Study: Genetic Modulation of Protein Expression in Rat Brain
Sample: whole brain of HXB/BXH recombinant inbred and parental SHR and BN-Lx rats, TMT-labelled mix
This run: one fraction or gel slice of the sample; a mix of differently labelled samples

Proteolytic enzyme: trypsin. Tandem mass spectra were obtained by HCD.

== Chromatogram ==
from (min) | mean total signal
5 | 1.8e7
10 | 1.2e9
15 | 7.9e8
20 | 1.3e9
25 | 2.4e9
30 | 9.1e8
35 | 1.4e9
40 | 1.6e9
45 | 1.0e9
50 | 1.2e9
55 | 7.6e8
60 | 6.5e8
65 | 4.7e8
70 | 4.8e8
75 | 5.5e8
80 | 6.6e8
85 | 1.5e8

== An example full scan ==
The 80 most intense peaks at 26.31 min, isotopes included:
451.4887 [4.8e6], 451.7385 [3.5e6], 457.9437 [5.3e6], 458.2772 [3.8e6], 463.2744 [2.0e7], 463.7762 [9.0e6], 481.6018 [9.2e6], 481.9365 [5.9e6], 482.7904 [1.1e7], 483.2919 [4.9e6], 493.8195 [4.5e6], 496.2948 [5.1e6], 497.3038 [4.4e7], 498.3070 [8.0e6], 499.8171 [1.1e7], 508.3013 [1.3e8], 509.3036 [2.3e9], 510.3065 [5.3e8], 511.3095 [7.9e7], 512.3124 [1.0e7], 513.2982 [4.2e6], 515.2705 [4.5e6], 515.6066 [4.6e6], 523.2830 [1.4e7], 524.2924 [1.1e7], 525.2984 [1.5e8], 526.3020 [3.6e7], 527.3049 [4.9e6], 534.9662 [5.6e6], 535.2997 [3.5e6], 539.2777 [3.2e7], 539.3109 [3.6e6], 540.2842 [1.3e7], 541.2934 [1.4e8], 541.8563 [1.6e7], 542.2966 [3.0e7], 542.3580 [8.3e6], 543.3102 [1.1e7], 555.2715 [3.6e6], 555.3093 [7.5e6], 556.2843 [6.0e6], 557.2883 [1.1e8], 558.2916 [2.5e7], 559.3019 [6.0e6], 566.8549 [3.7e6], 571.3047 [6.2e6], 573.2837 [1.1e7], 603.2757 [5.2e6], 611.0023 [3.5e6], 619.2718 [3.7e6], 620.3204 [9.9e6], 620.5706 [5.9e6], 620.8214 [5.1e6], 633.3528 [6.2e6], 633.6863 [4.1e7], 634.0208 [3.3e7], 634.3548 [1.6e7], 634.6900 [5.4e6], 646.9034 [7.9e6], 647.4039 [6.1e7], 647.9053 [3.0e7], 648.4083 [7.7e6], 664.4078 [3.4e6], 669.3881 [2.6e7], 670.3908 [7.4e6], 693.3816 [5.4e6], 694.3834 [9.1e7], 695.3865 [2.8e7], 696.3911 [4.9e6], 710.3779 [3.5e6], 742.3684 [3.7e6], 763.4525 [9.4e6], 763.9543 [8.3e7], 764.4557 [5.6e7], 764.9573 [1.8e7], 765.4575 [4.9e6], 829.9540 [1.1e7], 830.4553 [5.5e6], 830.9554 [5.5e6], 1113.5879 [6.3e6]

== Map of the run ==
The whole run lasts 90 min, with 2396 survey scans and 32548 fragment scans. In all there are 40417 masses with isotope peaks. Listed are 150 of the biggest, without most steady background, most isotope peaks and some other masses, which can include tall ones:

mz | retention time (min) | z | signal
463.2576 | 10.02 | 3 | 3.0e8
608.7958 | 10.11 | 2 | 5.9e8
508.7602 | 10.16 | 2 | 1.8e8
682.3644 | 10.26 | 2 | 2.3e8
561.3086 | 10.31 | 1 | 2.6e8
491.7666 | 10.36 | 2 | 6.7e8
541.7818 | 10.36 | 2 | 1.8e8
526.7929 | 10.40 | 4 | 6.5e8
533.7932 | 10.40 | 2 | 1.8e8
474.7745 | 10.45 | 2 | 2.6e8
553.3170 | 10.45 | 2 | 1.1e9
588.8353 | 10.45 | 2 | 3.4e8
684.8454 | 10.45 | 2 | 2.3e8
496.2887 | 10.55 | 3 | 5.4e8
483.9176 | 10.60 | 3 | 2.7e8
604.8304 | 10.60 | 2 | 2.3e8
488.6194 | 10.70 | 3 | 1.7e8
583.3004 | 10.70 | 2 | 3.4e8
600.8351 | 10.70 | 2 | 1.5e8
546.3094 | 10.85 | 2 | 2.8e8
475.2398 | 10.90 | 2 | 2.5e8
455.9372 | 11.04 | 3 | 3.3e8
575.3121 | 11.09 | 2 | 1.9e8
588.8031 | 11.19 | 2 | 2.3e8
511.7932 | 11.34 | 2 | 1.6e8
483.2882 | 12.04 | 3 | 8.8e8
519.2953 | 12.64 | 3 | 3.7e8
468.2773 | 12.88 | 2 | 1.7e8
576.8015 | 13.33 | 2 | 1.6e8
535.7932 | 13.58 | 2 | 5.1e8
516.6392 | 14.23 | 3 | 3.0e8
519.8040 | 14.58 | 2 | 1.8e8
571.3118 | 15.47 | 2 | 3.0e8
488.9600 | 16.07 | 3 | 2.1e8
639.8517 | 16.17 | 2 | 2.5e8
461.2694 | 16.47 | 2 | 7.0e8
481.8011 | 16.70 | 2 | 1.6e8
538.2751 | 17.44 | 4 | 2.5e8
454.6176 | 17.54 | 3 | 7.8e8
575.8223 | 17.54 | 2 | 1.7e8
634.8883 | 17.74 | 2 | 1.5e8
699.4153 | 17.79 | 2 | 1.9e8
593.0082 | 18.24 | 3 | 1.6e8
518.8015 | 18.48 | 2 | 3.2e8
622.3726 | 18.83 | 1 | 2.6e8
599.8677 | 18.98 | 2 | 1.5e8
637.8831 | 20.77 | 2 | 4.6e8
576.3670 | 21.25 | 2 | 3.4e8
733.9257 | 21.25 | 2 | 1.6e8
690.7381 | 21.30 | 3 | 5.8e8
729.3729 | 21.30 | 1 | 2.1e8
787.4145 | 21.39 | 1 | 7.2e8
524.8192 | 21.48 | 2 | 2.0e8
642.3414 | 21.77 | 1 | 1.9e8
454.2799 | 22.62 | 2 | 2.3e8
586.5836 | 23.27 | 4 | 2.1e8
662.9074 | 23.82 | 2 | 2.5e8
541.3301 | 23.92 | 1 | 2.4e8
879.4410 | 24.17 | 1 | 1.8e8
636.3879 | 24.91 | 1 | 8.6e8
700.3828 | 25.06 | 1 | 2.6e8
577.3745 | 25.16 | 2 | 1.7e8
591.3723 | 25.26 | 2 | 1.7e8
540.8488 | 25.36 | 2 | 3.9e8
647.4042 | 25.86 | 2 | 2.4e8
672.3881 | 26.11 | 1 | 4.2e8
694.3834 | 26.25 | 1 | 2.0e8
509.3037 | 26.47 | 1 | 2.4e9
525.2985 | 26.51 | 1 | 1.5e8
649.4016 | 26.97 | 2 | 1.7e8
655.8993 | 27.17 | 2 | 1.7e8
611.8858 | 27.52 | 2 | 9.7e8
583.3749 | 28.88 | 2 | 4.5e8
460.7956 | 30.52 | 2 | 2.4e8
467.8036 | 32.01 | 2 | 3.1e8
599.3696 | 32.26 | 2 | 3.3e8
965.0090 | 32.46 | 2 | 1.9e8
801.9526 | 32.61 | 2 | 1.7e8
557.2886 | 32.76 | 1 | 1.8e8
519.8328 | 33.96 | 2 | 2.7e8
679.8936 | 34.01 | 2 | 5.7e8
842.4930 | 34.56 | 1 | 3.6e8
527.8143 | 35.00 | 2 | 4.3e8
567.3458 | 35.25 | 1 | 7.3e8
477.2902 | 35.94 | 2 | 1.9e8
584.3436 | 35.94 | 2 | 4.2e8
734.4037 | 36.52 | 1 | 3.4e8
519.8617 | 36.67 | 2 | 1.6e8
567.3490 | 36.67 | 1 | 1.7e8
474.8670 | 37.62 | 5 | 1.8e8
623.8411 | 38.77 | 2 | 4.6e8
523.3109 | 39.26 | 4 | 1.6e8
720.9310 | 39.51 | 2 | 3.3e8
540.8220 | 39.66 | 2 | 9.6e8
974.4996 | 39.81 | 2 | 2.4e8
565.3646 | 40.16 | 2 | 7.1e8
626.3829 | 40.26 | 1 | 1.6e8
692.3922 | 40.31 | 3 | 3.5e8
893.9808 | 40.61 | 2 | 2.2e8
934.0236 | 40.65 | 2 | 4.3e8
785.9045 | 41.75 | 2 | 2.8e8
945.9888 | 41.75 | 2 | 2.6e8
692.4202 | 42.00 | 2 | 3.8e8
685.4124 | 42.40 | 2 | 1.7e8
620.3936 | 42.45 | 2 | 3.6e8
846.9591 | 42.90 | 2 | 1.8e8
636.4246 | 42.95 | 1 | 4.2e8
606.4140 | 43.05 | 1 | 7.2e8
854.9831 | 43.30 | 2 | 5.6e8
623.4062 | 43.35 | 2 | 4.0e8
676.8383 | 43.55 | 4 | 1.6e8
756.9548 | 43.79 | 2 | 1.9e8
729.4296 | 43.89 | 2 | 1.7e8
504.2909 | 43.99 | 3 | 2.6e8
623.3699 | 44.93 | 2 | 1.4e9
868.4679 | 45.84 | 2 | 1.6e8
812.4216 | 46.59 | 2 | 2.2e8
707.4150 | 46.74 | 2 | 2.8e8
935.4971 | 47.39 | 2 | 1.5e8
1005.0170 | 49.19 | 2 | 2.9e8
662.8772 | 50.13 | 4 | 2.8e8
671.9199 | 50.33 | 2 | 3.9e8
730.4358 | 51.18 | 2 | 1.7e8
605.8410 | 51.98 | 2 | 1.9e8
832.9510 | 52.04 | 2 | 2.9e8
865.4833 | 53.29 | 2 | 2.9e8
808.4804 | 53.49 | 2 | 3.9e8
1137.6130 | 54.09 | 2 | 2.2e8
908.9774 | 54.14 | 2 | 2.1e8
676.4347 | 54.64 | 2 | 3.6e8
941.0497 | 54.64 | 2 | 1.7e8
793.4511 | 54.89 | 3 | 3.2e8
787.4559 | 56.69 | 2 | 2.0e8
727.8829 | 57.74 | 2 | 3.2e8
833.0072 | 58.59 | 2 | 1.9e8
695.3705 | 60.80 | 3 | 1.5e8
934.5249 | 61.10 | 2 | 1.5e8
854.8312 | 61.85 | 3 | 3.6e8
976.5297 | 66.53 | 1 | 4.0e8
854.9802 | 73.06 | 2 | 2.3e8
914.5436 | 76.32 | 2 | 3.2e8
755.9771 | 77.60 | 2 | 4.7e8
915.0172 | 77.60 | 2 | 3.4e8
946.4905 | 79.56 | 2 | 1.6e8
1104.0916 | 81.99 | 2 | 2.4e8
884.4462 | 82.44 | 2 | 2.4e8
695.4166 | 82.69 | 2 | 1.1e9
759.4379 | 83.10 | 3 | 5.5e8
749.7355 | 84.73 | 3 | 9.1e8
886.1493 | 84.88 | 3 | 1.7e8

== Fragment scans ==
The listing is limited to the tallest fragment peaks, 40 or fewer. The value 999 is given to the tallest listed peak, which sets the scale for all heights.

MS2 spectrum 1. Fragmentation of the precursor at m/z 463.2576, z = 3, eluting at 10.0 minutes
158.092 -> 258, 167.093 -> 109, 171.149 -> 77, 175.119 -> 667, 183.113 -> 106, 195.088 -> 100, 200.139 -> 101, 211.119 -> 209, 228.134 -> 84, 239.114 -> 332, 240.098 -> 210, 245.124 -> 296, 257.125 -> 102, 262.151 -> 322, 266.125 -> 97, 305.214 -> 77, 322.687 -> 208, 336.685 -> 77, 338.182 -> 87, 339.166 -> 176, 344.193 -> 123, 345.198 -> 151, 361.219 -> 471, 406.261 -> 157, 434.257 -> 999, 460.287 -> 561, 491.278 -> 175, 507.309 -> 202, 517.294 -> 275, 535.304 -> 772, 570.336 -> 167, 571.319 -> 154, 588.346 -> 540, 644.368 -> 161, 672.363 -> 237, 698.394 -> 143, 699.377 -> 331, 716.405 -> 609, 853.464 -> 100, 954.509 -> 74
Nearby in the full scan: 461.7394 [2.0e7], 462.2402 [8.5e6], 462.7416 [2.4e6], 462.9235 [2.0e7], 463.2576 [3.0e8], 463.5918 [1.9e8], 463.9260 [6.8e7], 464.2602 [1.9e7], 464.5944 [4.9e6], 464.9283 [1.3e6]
Candidate peptides:
#1 (tmtpro)-ETHQQVVSR (0.99)
Fragment assignments:
* 175.119 = y1
* 262.151 = y2
* 361.219 = y3
* 460.287 = y4
* 588.346 = y5
* 716.405 = y6
* 853.464 = y7
* 954.509 = y8
* 434.257 = b1
* 535.304 = b2
* 672.363 = b3
* 336.685 = b3++
* 158.092 = y1-NH3
* 245.124 = y2-NH3
* 344.193 = y3-NH3
* 570.336 = y5-H2O
* 571.319 = y5-NH3
* 698.394 = y6-H2O
* 699.377 = y6-NH3
* 517.294 = b2-H2O
* 406.261 = a1
* 507.309 = a2
* 644.368 = a3
* 200.139 = int QV-CO
* 211.119 = int TH-CO
* 228.134 = int QV
* 239.114 = int TH
* 257.125 = int QQ
* 266.125 = int HQ
* 305.214 = cleaved tag

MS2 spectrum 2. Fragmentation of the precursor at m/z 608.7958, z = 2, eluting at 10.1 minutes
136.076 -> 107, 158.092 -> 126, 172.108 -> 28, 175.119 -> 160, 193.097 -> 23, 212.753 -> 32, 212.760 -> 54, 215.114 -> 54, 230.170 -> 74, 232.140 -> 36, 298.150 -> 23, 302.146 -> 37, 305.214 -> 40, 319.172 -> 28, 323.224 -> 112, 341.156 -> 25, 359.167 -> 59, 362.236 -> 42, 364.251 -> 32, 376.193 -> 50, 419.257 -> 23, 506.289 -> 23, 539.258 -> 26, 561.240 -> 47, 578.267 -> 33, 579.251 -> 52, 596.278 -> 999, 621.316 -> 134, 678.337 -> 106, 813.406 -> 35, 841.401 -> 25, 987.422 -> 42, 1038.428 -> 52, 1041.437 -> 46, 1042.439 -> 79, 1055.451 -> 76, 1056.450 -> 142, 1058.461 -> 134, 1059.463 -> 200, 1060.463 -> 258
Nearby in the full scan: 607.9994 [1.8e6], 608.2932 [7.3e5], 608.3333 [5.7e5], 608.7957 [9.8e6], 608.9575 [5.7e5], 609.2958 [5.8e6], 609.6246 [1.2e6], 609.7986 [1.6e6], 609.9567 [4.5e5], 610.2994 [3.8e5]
Candidate peptides:
#1 (tmtpro)-GGSDGYGSGR (0.99)
Fragment assignments:
* 175.119 = y1
* 232.140 = y2
* 319.172 = y3
* 376.193 = y4
* 539.258 = y5
* 596.278 = y6
* 362.236 = b1
* 419.257 = b2
* 506.289 = b3
* 621.316 = b4
* 678.337 = b5
* 841.401 = b6
* 158.092 = y1-NH3
* 215.114 = y2-NH3
* 302.146 = y3-NH3
* 359.167 = y4-NH3
* 578.267 = y6-H2O
* 579.251 = y6-NH3
* 813.406 = a6
* 136.076 = imm Y
* 305.214 = cleaved tag

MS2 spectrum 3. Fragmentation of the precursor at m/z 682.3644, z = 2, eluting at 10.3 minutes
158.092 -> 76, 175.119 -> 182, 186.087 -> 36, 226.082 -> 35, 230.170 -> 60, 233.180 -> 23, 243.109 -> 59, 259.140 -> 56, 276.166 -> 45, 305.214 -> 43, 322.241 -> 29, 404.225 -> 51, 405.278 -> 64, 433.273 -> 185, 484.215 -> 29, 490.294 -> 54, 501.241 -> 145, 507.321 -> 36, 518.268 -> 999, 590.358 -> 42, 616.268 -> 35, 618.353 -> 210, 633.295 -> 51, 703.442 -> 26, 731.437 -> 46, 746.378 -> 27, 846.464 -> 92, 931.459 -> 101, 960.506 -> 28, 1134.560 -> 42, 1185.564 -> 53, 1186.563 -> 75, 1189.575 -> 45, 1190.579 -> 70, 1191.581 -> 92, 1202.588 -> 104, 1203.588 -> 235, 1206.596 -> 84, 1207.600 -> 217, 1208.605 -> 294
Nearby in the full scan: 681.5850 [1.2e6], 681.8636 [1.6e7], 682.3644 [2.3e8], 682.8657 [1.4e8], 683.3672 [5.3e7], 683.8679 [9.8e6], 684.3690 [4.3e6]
Candidate peptides:
#1 (tmtpro)-QGQIDNQTR (0.99)
Fragment assignments:
* 175.119 = y1
* 276.166 = y2
* 404.225 = y3
* 518.268 = y4
* 633.295 = y5
* 746.378 = y6
* 931.459 = y8
* 433.273 = b1
* 490.294 = b2
* 618.353 = b3
* 731.437 = b4
* 846.464 = b5
* 960.506 = b6
* 158.092 = y1-NH3
* 259.140 = y2-NH3
* 501.241 = y4-NH3
* 616.268 = y5-NH3
* 405.278 = a1
* 590.358 = a3
* 703.442 = a4
* 186.087 = int GQ
* 243.109 = int NQ
* 305.214 = cleaved tag

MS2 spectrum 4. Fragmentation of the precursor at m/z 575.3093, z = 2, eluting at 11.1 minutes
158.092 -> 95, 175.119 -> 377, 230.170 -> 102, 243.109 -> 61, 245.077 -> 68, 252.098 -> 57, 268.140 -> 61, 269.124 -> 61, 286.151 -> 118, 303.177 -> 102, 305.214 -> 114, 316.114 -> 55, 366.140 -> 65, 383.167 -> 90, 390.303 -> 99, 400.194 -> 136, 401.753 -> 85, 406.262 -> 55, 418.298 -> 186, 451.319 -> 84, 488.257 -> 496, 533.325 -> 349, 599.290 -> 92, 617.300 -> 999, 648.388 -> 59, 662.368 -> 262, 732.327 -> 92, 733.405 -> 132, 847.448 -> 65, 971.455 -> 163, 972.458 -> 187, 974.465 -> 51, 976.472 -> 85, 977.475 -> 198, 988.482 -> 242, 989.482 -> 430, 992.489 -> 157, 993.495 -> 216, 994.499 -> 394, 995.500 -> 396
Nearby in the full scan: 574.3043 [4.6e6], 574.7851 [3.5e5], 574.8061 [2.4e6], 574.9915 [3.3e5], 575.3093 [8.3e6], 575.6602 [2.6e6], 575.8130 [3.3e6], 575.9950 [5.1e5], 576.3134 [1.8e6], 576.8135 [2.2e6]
Candidate peptides:
#1 (tmtpro)-IDEANQR (0.90)
Fragment assignments:
* 175.119 = y1
* 303.177 = y2
* 488.257 = y4
* 617.300 = y5
* 732.327 = y6
* 418.298 = b1
* 533.325 = b2
* 662.368 = b3
* 733.405 = b4
* 847.448 = b5
* 158.092 = y1-NH3
* 286.151 = y2-NH3
* 400.194 = y3-NH3
* 599.290 = y5-H2O
* 390.303 = a1
* 243.109 = int NQ
* 245.077 = int DE
* 316.114 = int DEA
* 305.214 = cleaved tag

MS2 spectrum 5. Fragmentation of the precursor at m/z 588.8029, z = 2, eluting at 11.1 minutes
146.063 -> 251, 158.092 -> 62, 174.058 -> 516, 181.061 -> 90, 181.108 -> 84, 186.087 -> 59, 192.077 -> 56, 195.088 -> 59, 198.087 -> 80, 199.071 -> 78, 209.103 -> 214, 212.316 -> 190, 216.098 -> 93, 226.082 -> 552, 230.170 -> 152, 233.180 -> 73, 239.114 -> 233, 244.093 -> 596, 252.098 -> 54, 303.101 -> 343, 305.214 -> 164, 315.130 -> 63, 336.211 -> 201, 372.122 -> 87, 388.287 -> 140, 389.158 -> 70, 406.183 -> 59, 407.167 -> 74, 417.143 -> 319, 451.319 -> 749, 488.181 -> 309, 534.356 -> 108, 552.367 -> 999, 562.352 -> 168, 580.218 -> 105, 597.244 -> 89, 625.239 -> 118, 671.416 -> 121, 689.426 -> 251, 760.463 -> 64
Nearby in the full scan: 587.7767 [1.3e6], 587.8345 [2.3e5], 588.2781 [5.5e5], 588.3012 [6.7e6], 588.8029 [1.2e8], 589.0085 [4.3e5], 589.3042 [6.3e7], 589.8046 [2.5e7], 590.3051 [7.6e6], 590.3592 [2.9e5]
Candidate peptides:
#1 (ac)-MENAHTK(tmtpro) (0.99)
Fragment assignments:
* 451.319 = y1
* 552.367 = y2
* 689.426 = y3
* 760.463 = y4
* 174.058 = b1
* 303.101 = b2
* 417.143 = b3
* 488.181 = b4
* 625.239 = b5
* 534.356 = y2-H2O
* 671.416 = y3-H2O
* 146.063 = a1
* 597.244 = a5
* 158.092 = int NA-CO
* 181.108 = int AH-CO
* 186.087 = int NA
* 209.103 = int AH
* 216.098 = int EN-CO
* 226.082 = int EN-H2O
* 239.114 = int HT
* 244.093 = int EN
* 315.130 = int ENA
* 305.214 = cleaved tag

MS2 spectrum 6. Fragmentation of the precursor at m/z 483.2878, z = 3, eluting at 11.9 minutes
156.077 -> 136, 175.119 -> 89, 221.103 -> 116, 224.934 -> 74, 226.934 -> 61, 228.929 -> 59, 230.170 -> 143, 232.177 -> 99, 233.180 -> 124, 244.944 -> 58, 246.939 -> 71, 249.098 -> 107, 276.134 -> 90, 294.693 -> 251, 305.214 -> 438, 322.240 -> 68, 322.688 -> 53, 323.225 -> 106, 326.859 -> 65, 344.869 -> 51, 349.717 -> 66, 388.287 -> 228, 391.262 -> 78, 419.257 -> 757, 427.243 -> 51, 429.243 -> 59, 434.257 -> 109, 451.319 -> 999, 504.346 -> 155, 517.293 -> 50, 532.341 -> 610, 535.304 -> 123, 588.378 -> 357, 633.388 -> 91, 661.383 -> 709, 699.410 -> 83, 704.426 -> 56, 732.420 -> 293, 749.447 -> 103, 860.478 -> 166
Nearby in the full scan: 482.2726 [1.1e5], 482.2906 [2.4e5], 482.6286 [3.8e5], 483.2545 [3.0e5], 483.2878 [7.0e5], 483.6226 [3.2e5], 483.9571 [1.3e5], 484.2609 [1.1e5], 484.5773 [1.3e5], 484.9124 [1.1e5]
Candidate peptides:
#1 (tmtpro)-NLEAQHK(tmtpro) (0.99)
Fragment assignments:
* 451.319 = y1
* 588.378 = y2
* 294.693 = y2++
* 419.257 = b1
* 532.341 = b2
* 661.383 = b3
* 732.420 = b4
* 860.478 = b5
* 699.410 = y3-NH3
* 391.262 = a1
* 504.346 = a2
* 633.388 = a3
* 704.426 = a4
* 305.214 = cleaved tag

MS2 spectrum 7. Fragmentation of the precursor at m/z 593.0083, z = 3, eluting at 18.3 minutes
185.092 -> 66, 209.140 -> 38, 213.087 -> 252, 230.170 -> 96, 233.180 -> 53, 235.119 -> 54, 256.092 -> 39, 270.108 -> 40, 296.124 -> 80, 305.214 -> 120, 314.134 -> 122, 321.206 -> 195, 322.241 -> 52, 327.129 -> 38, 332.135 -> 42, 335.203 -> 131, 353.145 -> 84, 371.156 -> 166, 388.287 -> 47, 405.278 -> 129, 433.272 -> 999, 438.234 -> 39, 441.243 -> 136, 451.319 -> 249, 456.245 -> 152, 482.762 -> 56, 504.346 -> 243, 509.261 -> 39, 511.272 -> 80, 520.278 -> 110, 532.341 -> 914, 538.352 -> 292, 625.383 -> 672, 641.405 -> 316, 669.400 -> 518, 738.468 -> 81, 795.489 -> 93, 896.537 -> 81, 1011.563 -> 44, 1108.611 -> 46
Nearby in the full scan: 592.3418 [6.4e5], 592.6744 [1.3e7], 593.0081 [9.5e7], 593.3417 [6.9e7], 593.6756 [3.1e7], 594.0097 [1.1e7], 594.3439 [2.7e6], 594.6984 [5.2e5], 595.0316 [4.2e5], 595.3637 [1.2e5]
Candidate peptides:
#1 (tmtpro)-QVHPDTGISSK(tmtpro) (0.99)
Fragment assignments:
* 451.319 = y1
* 538.352 = y2
* 625.383 = y3
* 738.468 = y4
* 795.489 = y5
* 896.537 = y6
* 1011.563 = y7
* 1108.611 = y8
* 433.272 = b1
* 532.341 = b2
* 669.400 = b3
* 335.203 = b3++
* 441.243 = b5++
* 520.278 = b7++
* 482.762 = b6-H2O++
* 511.272 = b7-H2O++
* 405.278 = a1
* 504.346 = a2
* 641.405 = a3
* 185.092 = int PD-CO
* 213.087 = int PD
* 235.119 = int HP
* 296.124 = int PDT-H2O
* 314.134 = int PDT
* 371.156 = int PDTG
* 305.214 = cleaved tag

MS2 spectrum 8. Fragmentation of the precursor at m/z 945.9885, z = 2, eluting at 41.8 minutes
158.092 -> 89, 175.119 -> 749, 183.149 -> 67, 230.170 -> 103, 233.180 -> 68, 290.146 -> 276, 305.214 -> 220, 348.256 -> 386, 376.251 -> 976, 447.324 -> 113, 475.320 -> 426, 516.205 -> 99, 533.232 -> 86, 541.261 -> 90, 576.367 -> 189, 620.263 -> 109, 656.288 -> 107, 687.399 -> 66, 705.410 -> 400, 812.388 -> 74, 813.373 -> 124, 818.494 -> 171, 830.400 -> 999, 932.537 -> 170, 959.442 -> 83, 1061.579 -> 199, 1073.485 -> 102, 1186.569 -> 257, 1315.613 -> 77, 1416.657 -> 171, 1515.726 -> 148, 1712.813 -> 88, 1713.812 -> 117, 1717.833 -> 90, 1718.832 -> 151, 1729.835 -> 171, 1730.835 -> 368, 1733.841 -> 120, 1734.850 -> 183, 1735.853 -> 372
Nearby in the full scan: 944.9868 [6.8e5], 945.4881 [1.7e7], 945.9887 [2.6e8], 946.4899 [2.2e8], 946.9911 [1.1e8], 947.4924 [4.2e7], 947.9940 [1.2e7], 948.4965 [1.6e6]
Candidate peptides:
#1 (tmtpro)-AVTELNEPLSNEDR (0.99)
Fragment assignments:
* 175.119 = y1
* 290.146 = y2
* 533.232 = y4
* 620.263 = y5
* 830.400 = y7
* 959.442 = y8
* 1073.485 = y9
* 1186.569 = y10
* 1315.613 = y11
* 1416.657 = y12
* 1515.726 = y13
* 376.251 = b1
* 475.320 = b2
* 576.367 = b3
* 705.410 = b4
* 818.494 = b5
* 932.537 = b6
* 1061.579 = b7
* 158.092 = y1-NH3
* 516.205 = y4-NH3
* 812.388 = y7-H2O
* 813.373 = y7-NH3
* 687.399 = b4-H2O
* 348.256 = a1
* 447.324 = a2
* 541.261 = int PLSNE
* 656.288 = int PLSNED
* 305.214 = cleaved tag

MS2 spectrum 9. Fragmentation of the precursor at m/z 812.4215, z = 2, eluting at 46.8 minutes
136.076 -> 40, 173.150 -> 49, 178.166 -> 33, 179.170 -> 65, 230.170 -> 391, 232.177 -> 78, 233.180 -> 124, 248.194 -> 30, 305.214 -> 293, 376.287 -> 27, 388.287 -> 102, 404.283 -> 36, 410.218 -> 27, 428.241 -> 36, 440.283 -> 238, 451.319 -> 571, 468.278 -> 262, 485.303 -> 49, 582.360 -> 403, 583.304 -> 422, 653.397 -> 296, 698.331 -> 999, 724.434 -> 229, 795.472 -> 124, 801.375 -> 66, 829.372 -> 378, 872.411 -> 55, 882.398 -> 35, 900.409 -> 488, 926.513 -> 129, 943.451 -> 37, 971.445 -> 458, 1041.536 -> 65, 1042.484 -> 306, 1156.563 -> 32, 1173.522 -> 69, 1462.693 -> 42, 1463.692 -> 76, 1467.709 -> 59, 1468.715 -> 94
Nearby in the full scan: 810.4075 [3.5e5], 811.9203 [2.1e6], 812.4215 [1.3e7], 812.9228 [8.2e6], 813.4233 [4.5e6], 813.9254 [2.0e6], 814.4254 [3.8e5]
Candidate peptides:
#1 (tmtpro)-YDDMAAAMK(tmtpro) (0.99)
Fragment assignments:
* 451.319 = y1
* 582.360 = y2
* 653.397 = y3
* 724.434 = y4
* 795.472 = y5
* 926.513 = y6
* 1041.536 = y7
* 1156.563 = y8
* 468.278 = b1
* 583.304 = b2
* 698.331 = b3
* 829.372 = b4
* 900.409 = b5
* 971.445 = b6
* 1042.484 = b7
* 1173.522 = b8
* 882.398 = b5-H2O
* 440.283 = a1
* 801.375 = a4
* 872.411 = a5
* 943.451 = a6
* 136.076 = imm Y
* 305.214 = cleaved tag

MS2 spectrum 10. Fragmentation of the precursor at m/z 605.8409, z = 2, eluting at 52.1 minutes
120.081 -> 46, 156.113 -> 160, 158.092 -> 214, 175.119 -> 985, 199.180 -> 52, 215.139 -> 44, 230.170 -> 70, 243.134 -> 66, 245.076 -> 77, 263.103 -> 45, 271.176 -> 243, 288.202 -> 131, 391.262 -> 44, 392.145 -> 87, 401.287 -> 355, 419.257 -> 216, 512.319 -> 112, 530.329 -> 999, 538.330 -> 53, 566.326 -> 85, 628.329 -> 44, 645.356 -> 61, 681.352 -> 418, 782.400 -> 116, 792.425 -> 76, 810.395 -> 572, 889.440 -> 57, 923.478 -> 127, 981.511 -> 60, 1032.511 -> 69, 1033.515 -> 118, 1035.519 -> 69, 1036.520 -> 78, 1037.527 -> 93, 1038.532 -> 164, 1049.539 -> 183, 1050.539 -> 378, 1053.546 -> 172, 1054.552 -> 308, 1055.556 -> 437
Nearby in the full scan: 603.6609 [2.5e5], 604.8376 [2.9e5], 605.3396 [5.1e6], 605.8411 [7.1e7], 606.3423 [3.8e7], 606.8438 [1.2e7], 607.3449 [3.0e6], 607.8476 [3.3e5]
Candidate peptides:
#1 (tmtpro)-NFDEILR (0.99)
Fragment assignments:
* 175.119 = y1
* 288.202 = y2
* 401.287 = y3
* 530.329 = y4
* 645.356 = y5
* 792.425 = y6
* 419.257 = b1
* 566.326 = b2
* 681.352 = b3
* 810.395 = b4
* 923.478 = b5
* 158.092 = y1-NH3
* 271.176 = y2-NH3
* 512.319 = y4-H2O
* 628.329 = y5-NH3
* 391.262 = a1
* 538.330 = a2
* 782.400 = a4
* 215.139 = int EI-CO
* 243.134 = int EI
* 245.076 = int DE
* 263.103 = int FD
* 392.145 = int FDE
* 120.081 = imm F

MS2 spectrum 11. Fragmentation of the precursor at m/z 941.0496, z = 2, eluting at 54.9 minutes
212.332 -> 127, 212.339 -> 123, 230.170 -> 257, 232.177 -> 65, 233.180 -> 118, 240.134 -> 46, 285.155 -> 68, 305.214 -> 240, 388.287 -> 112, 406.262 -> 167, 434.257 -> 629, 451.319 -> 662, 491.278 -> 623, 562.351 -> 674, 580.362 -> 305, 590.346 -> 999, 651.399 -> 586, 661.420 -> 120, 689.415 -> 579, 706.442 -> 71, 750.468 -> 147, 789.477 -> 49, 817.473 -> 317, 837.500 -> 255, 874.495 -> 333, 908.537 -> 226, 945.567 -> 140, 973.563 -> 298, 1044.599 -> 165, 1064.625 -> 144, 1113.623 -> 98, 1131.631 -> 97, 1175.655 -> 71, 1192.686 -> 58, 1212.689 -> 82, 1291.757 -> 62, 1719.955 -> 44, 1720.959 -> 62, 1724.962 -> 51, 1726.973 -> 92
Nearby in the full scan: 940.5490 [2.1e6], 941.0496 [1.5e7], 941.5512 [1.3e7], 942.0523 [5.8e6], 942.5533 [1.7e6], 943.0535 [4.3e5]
Candidate peptides:
#1 (tmtpro)-EGVVQGVASVAEK(tmtpro) (0.99)
Fragment assignments:
* 451.319 = y1
* 580.362 = y2
* 651.399 = y3
* 750.468 = y4
* 837.500 = y5
* 908.537 = y6
* 1064.625 = y8
* 1192.686 = y9
* 1291.757 = y10
* 434.257 = b1
* 491.278 = b2
* 590.346 = b3
* 689.415 = b4
* 817.473 = b5
* 874.495 = b6
* 973.563 = b7
* 1044.599 = b8
* 1131.631 = b9
* 1175.655 = y9-NH3
* 1113.623 = b9-H2O
* 1212.689 = b10-H2O
* 406.262 = a1
* 562.351 = a3
* 661.420 = a4
* 789.477 = a5
* 945.567 = a7
* 285.155 = int VQG
* 305.214 = cleaved tag

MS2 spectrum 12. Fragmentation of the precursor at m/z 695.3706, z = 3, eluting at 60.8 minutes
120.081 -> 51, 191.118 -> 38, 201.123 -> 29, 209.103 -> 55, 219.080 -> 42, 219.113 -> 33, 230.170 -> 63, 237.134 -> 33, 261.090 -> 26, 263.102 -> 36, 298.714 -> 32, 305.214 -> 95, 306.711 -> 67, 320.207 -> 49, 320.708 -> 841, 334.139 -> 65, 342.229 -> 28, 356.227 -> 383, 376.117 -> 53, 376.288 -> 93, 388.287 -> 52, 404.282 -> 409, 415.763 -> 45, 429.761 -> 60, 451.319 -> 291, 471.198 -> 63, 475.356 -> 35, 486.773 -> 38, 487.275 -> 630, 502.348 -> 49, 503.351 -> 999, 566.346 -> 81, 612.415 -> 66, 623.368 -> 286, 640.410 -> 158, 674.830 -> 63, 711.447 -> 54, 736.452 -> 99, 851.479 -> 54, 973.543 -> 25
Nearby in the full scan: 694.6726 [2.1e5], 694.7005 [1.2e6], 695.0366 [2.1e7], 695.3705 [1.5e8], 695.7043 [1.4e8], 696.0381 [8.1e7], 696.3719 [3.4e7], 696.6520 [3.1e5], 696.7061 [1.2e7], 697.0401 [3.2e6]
Candidate peptides:
#1 (tmtpro)-VVHAFDMEDLGDK(tmtpro) (0.99)
Fragment assignments:
* 451.319 = y1
* 566.346 = y2
* 623.368 = y3
* 736.452 = y4
* 851.479 = y5
* 404.282 = b1
* 503.351 = b2
* 640.410 = b3
* 320.708 = b3++
* 711.447 = b4
* 356.227 = b4++
* 429.761 = b5++
* 973.543 = b6
* 487.275 = b6++
* 674.830 = b9++
* 376.288 = a1
* 475.356 = a2
* 612.415 = a3
* 191.118 = int AF-CO
* 209.103 = int HA
* 219.113 = int AF
* 237.134 = int VH
* 261.090 = int ME
* 263.102 = int FD
* 334.139 = int AFD
* 376.117 = int DME
* 471.198 = int HAFD
* 120.081 = imm F
* 305.214 = cleaved tag

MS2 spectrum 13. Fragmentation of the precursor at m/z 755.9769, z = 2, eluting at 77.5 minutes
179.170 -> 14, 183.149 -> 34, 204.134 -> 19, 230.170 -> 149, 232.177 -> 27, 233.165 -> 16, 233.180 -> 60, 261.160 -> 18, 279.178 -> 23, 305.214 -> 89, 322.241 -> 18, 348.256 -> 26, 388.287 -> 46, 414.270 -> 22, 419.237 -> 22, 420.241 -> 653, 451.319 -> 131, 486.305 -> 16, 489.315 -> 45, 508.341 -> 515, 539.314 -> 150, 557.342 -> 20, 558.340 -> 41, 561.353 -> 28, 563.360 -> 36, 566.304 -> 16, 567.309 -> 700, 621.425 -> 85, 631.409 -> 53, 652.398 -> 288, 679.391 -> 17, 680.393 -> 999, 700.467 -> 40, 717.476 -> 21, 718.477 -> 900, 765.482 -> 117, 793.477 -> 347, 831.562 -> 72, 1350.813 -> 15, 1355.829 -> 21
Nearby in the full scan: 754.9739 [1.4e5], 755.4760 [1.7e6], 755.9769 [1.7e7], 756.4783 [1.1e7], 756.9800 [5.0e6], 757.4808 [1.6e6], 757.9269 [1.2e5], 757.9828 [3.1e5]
Candidate peptides:
#1 (tmtpro)-DFLIPIGK(tmtpro) (0.99)
Fragment assignments:
* 451.319 = y1
* 508.341 = y2
* 621.425 = y3
* 718.477 = y4
* 831.562 = y5
* 420.241 = b1
* 567.309 = b2
* 680.393 = b3
* 793.477 = b4
* 700.467 = y4-H2O
* 539.314 = a2
* 652.398 = a3
* 765.482 = a4
* 233.165 = int FL-CO
* 261.160 = int FL
* 305.214 = cleaved tag

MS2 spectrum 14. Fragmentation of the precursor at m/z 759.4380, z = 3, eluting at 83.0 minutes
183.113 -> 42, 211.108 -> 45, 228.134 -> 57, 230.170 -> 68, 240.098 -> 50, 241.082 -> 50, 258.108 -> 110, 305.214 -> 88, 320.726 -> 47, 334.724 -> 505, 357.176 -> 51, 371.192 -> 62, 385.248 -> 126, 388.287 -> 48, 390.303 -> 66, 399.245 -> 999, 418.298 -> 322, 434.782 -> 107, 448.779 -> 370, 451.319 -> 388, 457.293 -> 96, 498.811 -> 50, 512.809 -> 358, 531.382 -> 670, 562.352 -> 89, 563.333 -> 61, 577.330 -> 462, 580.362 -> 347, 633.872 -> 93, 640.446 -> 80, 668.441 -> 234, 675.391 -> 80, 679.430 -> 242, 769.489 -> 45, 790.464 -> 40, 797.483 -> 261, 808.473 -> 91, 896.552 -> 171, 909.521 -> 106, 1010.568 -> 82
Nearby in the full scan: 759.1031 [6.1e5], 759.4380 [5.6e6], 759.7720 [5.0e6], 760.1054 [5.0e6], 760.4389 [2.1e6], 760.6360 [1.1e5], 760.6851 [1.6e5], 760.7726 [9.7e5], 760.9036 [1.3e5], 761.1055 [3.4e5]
Candidate peptides:
#1 (tmtpro)-LLHEVQELTTEVEK(tmtpro) (0.99)
Fragment assignments:
* 451.319 = y1
* 580.362 = y2
* 679.430 = y3
* 808.473 = y4
* 909.521 = y5
* 1010.568 = y6
* 418.298 = b1
* 531.382 = b2
* 668.441 = b3
* 334.724 = b3++
* 797.483 = b4
* 399.245 = b4++
* 896.552 = b5
* 448.779 = b5++
* 512.809 = b6++
* 577.330 = b7++
* 633.872 = b8++
* 562.352 = y2-H2O
* 563.333 = y2-NH3
* 790.464 = y4-H2O
* 675.391 = b9-H2O++
* 390.303 = a1
* 640.446 = a3
* 769.489 = a4
* 228.134 = int VQ
* 240.098 = int QE-H2O
* 258.108 = int QE
* 357.176 = int EVQ
* 371.192 = int QEL
* 305.214 = cleaved tag

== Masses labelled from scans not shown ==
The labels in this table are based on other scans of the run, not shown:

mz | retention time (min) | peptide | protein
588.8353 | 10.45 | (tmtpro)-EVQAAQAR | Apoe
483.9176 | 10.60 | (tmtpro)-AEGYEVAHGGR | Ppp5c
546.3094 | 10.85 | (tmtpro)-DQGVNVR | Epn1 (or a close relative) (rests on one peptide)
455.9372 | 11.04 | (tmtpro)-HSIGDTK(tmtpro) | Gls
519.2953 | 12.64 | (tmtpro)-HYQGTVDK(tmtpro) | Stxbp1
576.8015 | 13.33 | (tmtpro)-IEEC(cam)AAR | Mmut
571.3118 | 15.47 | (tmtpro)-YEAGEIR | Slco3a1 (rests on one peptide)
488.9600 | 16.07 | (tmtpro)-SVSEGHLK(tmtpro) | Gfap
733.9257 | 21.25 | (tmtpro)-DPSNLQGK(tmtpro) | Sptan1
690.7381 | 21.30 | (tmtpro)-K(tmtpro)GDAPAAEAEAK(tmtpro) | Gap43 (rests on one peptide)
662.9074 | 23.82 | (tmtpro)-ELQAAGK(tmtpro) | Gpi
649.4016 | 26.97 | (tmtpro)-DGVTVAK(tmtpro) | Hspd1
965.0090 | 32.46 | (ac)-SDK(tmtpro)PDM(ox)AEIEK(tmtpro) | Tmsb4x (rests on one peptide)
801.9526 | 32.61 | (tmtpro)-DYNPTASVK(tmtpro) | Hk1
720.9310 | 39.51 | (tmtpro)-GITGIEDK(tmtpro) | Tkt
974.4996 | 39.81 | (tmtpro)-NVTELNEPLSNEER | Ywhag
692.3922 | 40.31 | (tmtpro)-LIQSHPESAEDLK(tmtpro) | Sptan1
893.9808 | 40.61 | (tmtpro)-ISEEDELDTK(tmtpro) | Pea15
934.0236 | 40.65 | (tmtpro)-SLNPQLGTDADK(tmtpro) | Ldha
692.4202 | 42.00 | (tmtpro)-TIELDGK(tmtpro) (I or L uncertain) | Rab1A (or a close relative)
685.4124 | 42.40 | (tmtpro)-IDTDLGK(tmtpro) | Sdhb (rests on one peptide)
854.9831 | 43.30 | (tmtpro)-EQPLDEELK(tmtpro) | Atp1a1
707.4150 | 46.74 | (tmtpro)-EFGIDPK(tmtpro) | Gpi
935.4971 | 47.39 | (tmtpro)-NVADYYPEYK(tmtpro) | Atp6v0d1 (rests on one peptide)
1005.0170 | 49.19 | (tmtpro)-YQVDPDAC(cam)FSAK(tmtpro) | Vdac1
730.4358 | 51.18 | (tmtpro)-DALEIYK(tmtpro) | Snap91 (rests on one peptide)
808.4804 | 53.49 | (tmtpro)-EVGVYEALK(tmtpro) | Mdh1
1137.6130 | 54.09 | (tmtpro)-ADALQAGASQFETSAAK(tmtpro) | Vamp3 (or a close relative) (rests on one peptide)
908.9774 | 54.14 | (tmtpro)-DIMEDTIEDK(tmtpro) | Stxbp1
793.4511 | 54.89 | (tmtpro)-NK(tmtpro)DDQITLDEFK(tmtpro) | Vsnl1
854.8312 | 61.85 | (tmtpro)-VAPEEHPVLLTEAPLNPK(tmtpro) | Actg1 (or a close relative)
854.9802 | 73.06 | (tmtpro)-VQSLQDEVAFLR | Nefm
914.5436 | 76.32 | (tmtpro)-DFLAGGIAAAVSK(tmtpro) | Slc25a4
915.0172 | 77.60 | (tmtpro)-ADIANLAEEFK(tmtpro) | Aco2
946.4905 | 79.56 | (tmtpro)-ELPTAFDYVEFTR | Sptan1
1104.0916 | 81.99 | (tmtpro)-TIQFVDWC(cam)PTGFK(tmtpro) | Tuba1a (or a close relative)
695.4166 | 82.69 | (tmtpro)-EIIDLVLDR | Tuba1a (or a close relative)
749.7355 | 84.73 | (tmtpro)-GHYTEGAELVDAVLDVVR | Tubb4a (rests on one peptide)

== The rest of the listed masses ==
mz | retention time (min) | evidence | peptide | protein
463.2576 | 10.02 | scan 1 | (tmtpro)-ETHQQVVSR | Nherf1
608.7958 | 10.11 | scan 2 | (tmtpro)-GGSDGYGSGR | Hnrnpa2b1
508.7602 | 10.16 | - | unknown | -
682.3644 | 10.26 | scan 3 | (tmtpro)-QGQIDNQTR | Sptan1
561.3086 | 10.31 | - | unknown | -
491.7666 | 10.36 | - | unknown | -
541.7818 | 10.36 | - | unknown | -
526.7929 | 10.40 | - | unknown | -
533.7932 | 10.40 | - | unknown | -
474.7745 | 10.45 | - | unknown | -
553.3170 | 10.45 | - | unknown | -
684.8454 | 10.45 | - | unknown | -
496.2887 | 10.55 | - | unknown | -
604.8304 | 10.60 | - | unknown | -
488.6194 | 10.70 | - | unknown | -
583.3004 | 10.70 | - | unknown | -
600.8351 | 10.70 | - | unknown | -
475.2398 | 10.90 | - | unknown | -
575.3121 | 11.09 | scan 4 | (tmtpro)-IDEANQR | Snap25
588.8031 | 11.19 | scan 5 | (ac)-MENAHTK(tmtpro) | Atp2a2
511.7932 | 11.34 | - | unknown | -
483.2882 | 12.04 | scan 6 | (tmtpro)-NLEAQHK(tmtpro) | Septin7
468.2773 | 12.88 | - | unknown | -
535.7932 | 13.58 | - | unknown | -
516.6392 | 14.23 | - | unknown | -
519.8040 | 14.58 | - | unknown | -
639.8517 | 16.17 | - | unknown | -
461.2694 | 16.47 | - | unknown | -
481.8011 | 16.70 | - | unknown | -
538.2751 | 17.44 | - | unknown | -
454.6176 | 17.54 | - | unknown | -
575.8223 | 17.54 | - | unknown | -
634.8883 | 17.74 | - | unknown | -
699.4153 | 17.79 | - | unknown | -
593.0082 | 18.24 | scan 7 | (tmtpro)-QVHPDTGISSK(tmtpro) | Histone H2B type 1 (Q00715) (or a close relative)
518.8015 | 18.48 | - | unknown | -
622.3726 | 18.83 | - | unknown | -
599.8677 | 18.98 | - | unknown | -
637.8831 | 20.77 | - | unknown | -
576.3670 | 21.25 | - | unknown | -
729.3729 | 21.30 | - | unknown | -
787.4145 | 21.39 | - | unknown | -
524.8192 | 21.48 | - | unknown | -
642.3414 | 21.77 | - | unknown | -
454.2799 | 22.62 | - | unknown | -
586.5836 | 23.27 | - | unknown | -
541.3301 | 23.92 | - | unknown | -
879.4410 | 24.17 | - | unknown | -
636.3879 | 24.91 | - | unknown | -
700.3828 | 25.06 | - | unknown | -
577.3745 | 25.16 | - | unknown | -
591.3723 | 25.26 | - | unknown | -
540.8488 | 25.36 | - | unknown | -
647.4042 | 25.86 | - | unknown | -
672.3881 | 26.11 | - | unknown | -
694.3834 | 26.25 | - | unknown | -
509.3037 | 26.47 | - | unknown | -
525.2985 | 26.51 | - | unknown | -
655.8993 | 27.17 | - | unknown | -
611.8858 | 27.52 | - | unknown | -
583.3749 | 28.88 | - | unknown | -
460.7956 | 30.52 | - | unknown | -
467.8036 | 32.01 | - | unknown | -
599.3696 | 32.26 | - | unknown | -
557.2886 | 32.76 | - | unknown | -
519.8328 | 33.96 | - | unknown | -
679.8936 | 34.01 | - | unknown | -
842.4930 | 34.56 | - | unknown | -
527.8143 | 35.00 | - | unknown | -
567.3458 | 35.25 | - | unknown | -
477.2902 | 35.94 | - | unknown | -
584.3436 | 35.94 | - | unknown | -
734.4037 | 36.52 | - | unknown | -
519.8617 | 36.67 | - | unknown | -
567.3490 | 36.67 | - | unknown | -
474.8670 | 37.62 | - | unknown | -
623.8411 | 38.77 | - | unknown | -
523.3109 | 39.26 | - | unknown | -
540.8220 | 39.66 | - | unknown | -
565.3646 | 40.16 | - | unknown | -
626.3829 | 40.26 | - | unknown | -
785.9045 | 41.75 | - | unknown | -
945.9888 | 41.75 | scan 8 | (tmtpro)-AVTELNEPLSNEDR | Ywhah
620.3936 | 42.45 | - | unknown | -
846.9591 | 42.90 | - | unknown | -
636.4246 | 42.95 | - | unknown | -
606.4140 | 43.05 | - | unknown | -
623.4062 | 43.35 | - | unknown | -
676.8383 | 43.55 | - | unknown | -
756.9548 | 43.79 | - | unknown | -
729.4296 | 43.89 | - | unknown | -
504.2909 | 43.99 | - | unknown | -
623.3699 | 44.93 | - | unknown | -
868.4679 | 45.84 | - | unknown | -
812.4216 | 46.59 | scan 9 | (tmtpro)-YDDMAAAMK(tmtpro) | Ywhag (or a close relative)
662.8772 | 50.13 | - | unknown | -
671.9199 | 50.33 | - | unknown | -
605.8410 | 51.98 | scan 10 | (tmtpro)-NFDEILR | Prdx6
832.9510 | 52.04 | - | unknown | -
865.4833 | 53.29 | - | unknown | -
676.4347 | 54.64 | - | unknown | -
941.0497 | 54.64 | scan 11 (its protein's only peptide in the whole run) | (tmtpro)-EGVVQGVASVAEK(tmtpro) | Sncb (rests on one peptide)
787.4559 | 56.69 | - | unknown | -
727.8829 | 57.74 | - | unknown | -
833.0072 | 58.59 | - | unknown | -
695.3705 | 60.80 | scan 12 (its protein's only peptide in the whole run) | (tmtpro)-VVHAFDMEDLGDK(tmtpro) | Cisd1 (rests on one peptide)
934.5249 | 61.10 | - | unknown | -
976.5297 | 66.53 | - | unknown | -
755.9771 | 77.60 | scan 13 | (tmtpro)-DFLIPIGK(tmtpro) | Pdhb
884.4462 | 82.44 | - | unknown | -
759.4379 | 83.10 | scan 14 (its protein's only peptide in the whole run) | (tmtpro)-LLHEVQELTTEVEK(tmtpro) | Dctn2 (rests on one peptide)
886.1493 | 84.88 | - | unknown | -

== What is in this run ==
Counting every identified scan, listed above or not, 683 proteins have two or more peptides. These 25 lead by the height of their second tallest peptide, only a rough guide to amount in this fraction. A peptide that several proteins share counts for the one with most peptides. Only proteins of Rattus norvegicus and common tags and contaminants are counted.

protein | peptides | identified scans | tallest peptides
Glucose-6-phosphate isomerase (Gpi, Q6P6V0) | 3 | 10 | 2.8e8 2.5e8 6.3e7
Tubulin alpha-1A chain (Tuba1a, P68370) (or a close relative) | 13 | 35 | 1.1e9 2.4e8 1.0e8
Spectrin alpha chain, non-erythrocytic 1 (Sptan1, P16086) | 25 | 46 | 3.5e8 2.3e8 1.6e8
14-3-3 protein gamma (Ywhag, P61983) | 3 | 13 | 2.4e8 2.2e8 4.7e5
Syntaxin-binding protein 1 (Stxbp1, P61765) | 4 | 19 | 3.7e8 2.1e8 7.1e6
Transketolase (Tkt, P50137) | 5 | 11 | 3.3e8 1.3e8 5.4e7
L-lactate dehydrogenase A chain (Ldha, P04642) | 6 | 19 | 4.3e8 1.0e8 9.7e7
Microtubule-associated protein 2 (Map2, P15146) | 8 | 12 | 2.3e8 1.0e8 3.1e7
Neural cell adhesion molecule 1 (Ncam1, P13596) | 6 | 15 | 1.2e8 7.9e7 2.3e7
Ras-related protein Rab-6A (Rab6a, Q9WVB1) | 5 | 9 | 7.7e7 7.7e7 3.8e6
60 kDa heat shock protein, mitochondrial (Hspd1, P63039) | 7 | 22 | 1.7e8 6.7e7 3.2e7
Glial fibrillary acidic protein (Gfap, P47819) | 5 | 10 | 2.1e8 6.5e7 3.4e6
Contactin-1 (Cntn1, Q63198) | 7 | 14 | 8.4e7 5.8e7 2.2e7
Eukaryotic translation initiation factor 5A-1 (Eif5a, Q3T1J1) | 3 | 5 | 8.4e7 5.7e7 2.9e6
Nucleoside diphosphate kinase A (Nme1, Q05982) | 2 | 9 | 1.1e8 5.4e7
Aspartate aminotransferase, cytoplasmic (Got1, P13221) | 4 | 13 | 6.0e7 5.1e7 4.1e7
Endophilin-A2 (Sh3gl1, O35964) (or a close relative) | 4 | 9 | 6.6e7 5.1e7 2.6e7
Histone H3.1 (Q6LED0) (or a close relative) | 3 | 8 | 1.0e8 4.5e7 1.2e6
Unconventional myosin-Va (Myo5a, Q9QYF3) | 11 | 22 | 7.1e7 4.4e7 9.0e6
Spectrin beta chain (Sptbn1, A6JQC5) | 16 | 28 | 1.2e8 4.3e7 9.4e6
Sarcoplasmic/endoplasmic reticulum calcium ATPase 2 (Atp2a2, P11507) | 5 | 9 | 2.3e8 4.1e7 4.1e6
Sodium/potassium-transporting ATPase subunit alpha-1 (Atp1a1, P06685) | 11 | 35 | 5.6e8 3.9e7 3.3e7
Microtubule-associated protein 1B (Map1b, P15205) | 11 | 19 | 1.2e8 3.9e7 1.7e7
Alpha-enolase (Eno1, P04764) | 8 | 22 | 5.6e7 3.8e7 3.6e6
Na(+)/H(+) exchange regulatory cofactor NHE-RF1 (Nherf1, Q9JJ19) | 2 | 4 | 3.0e8 3.7e7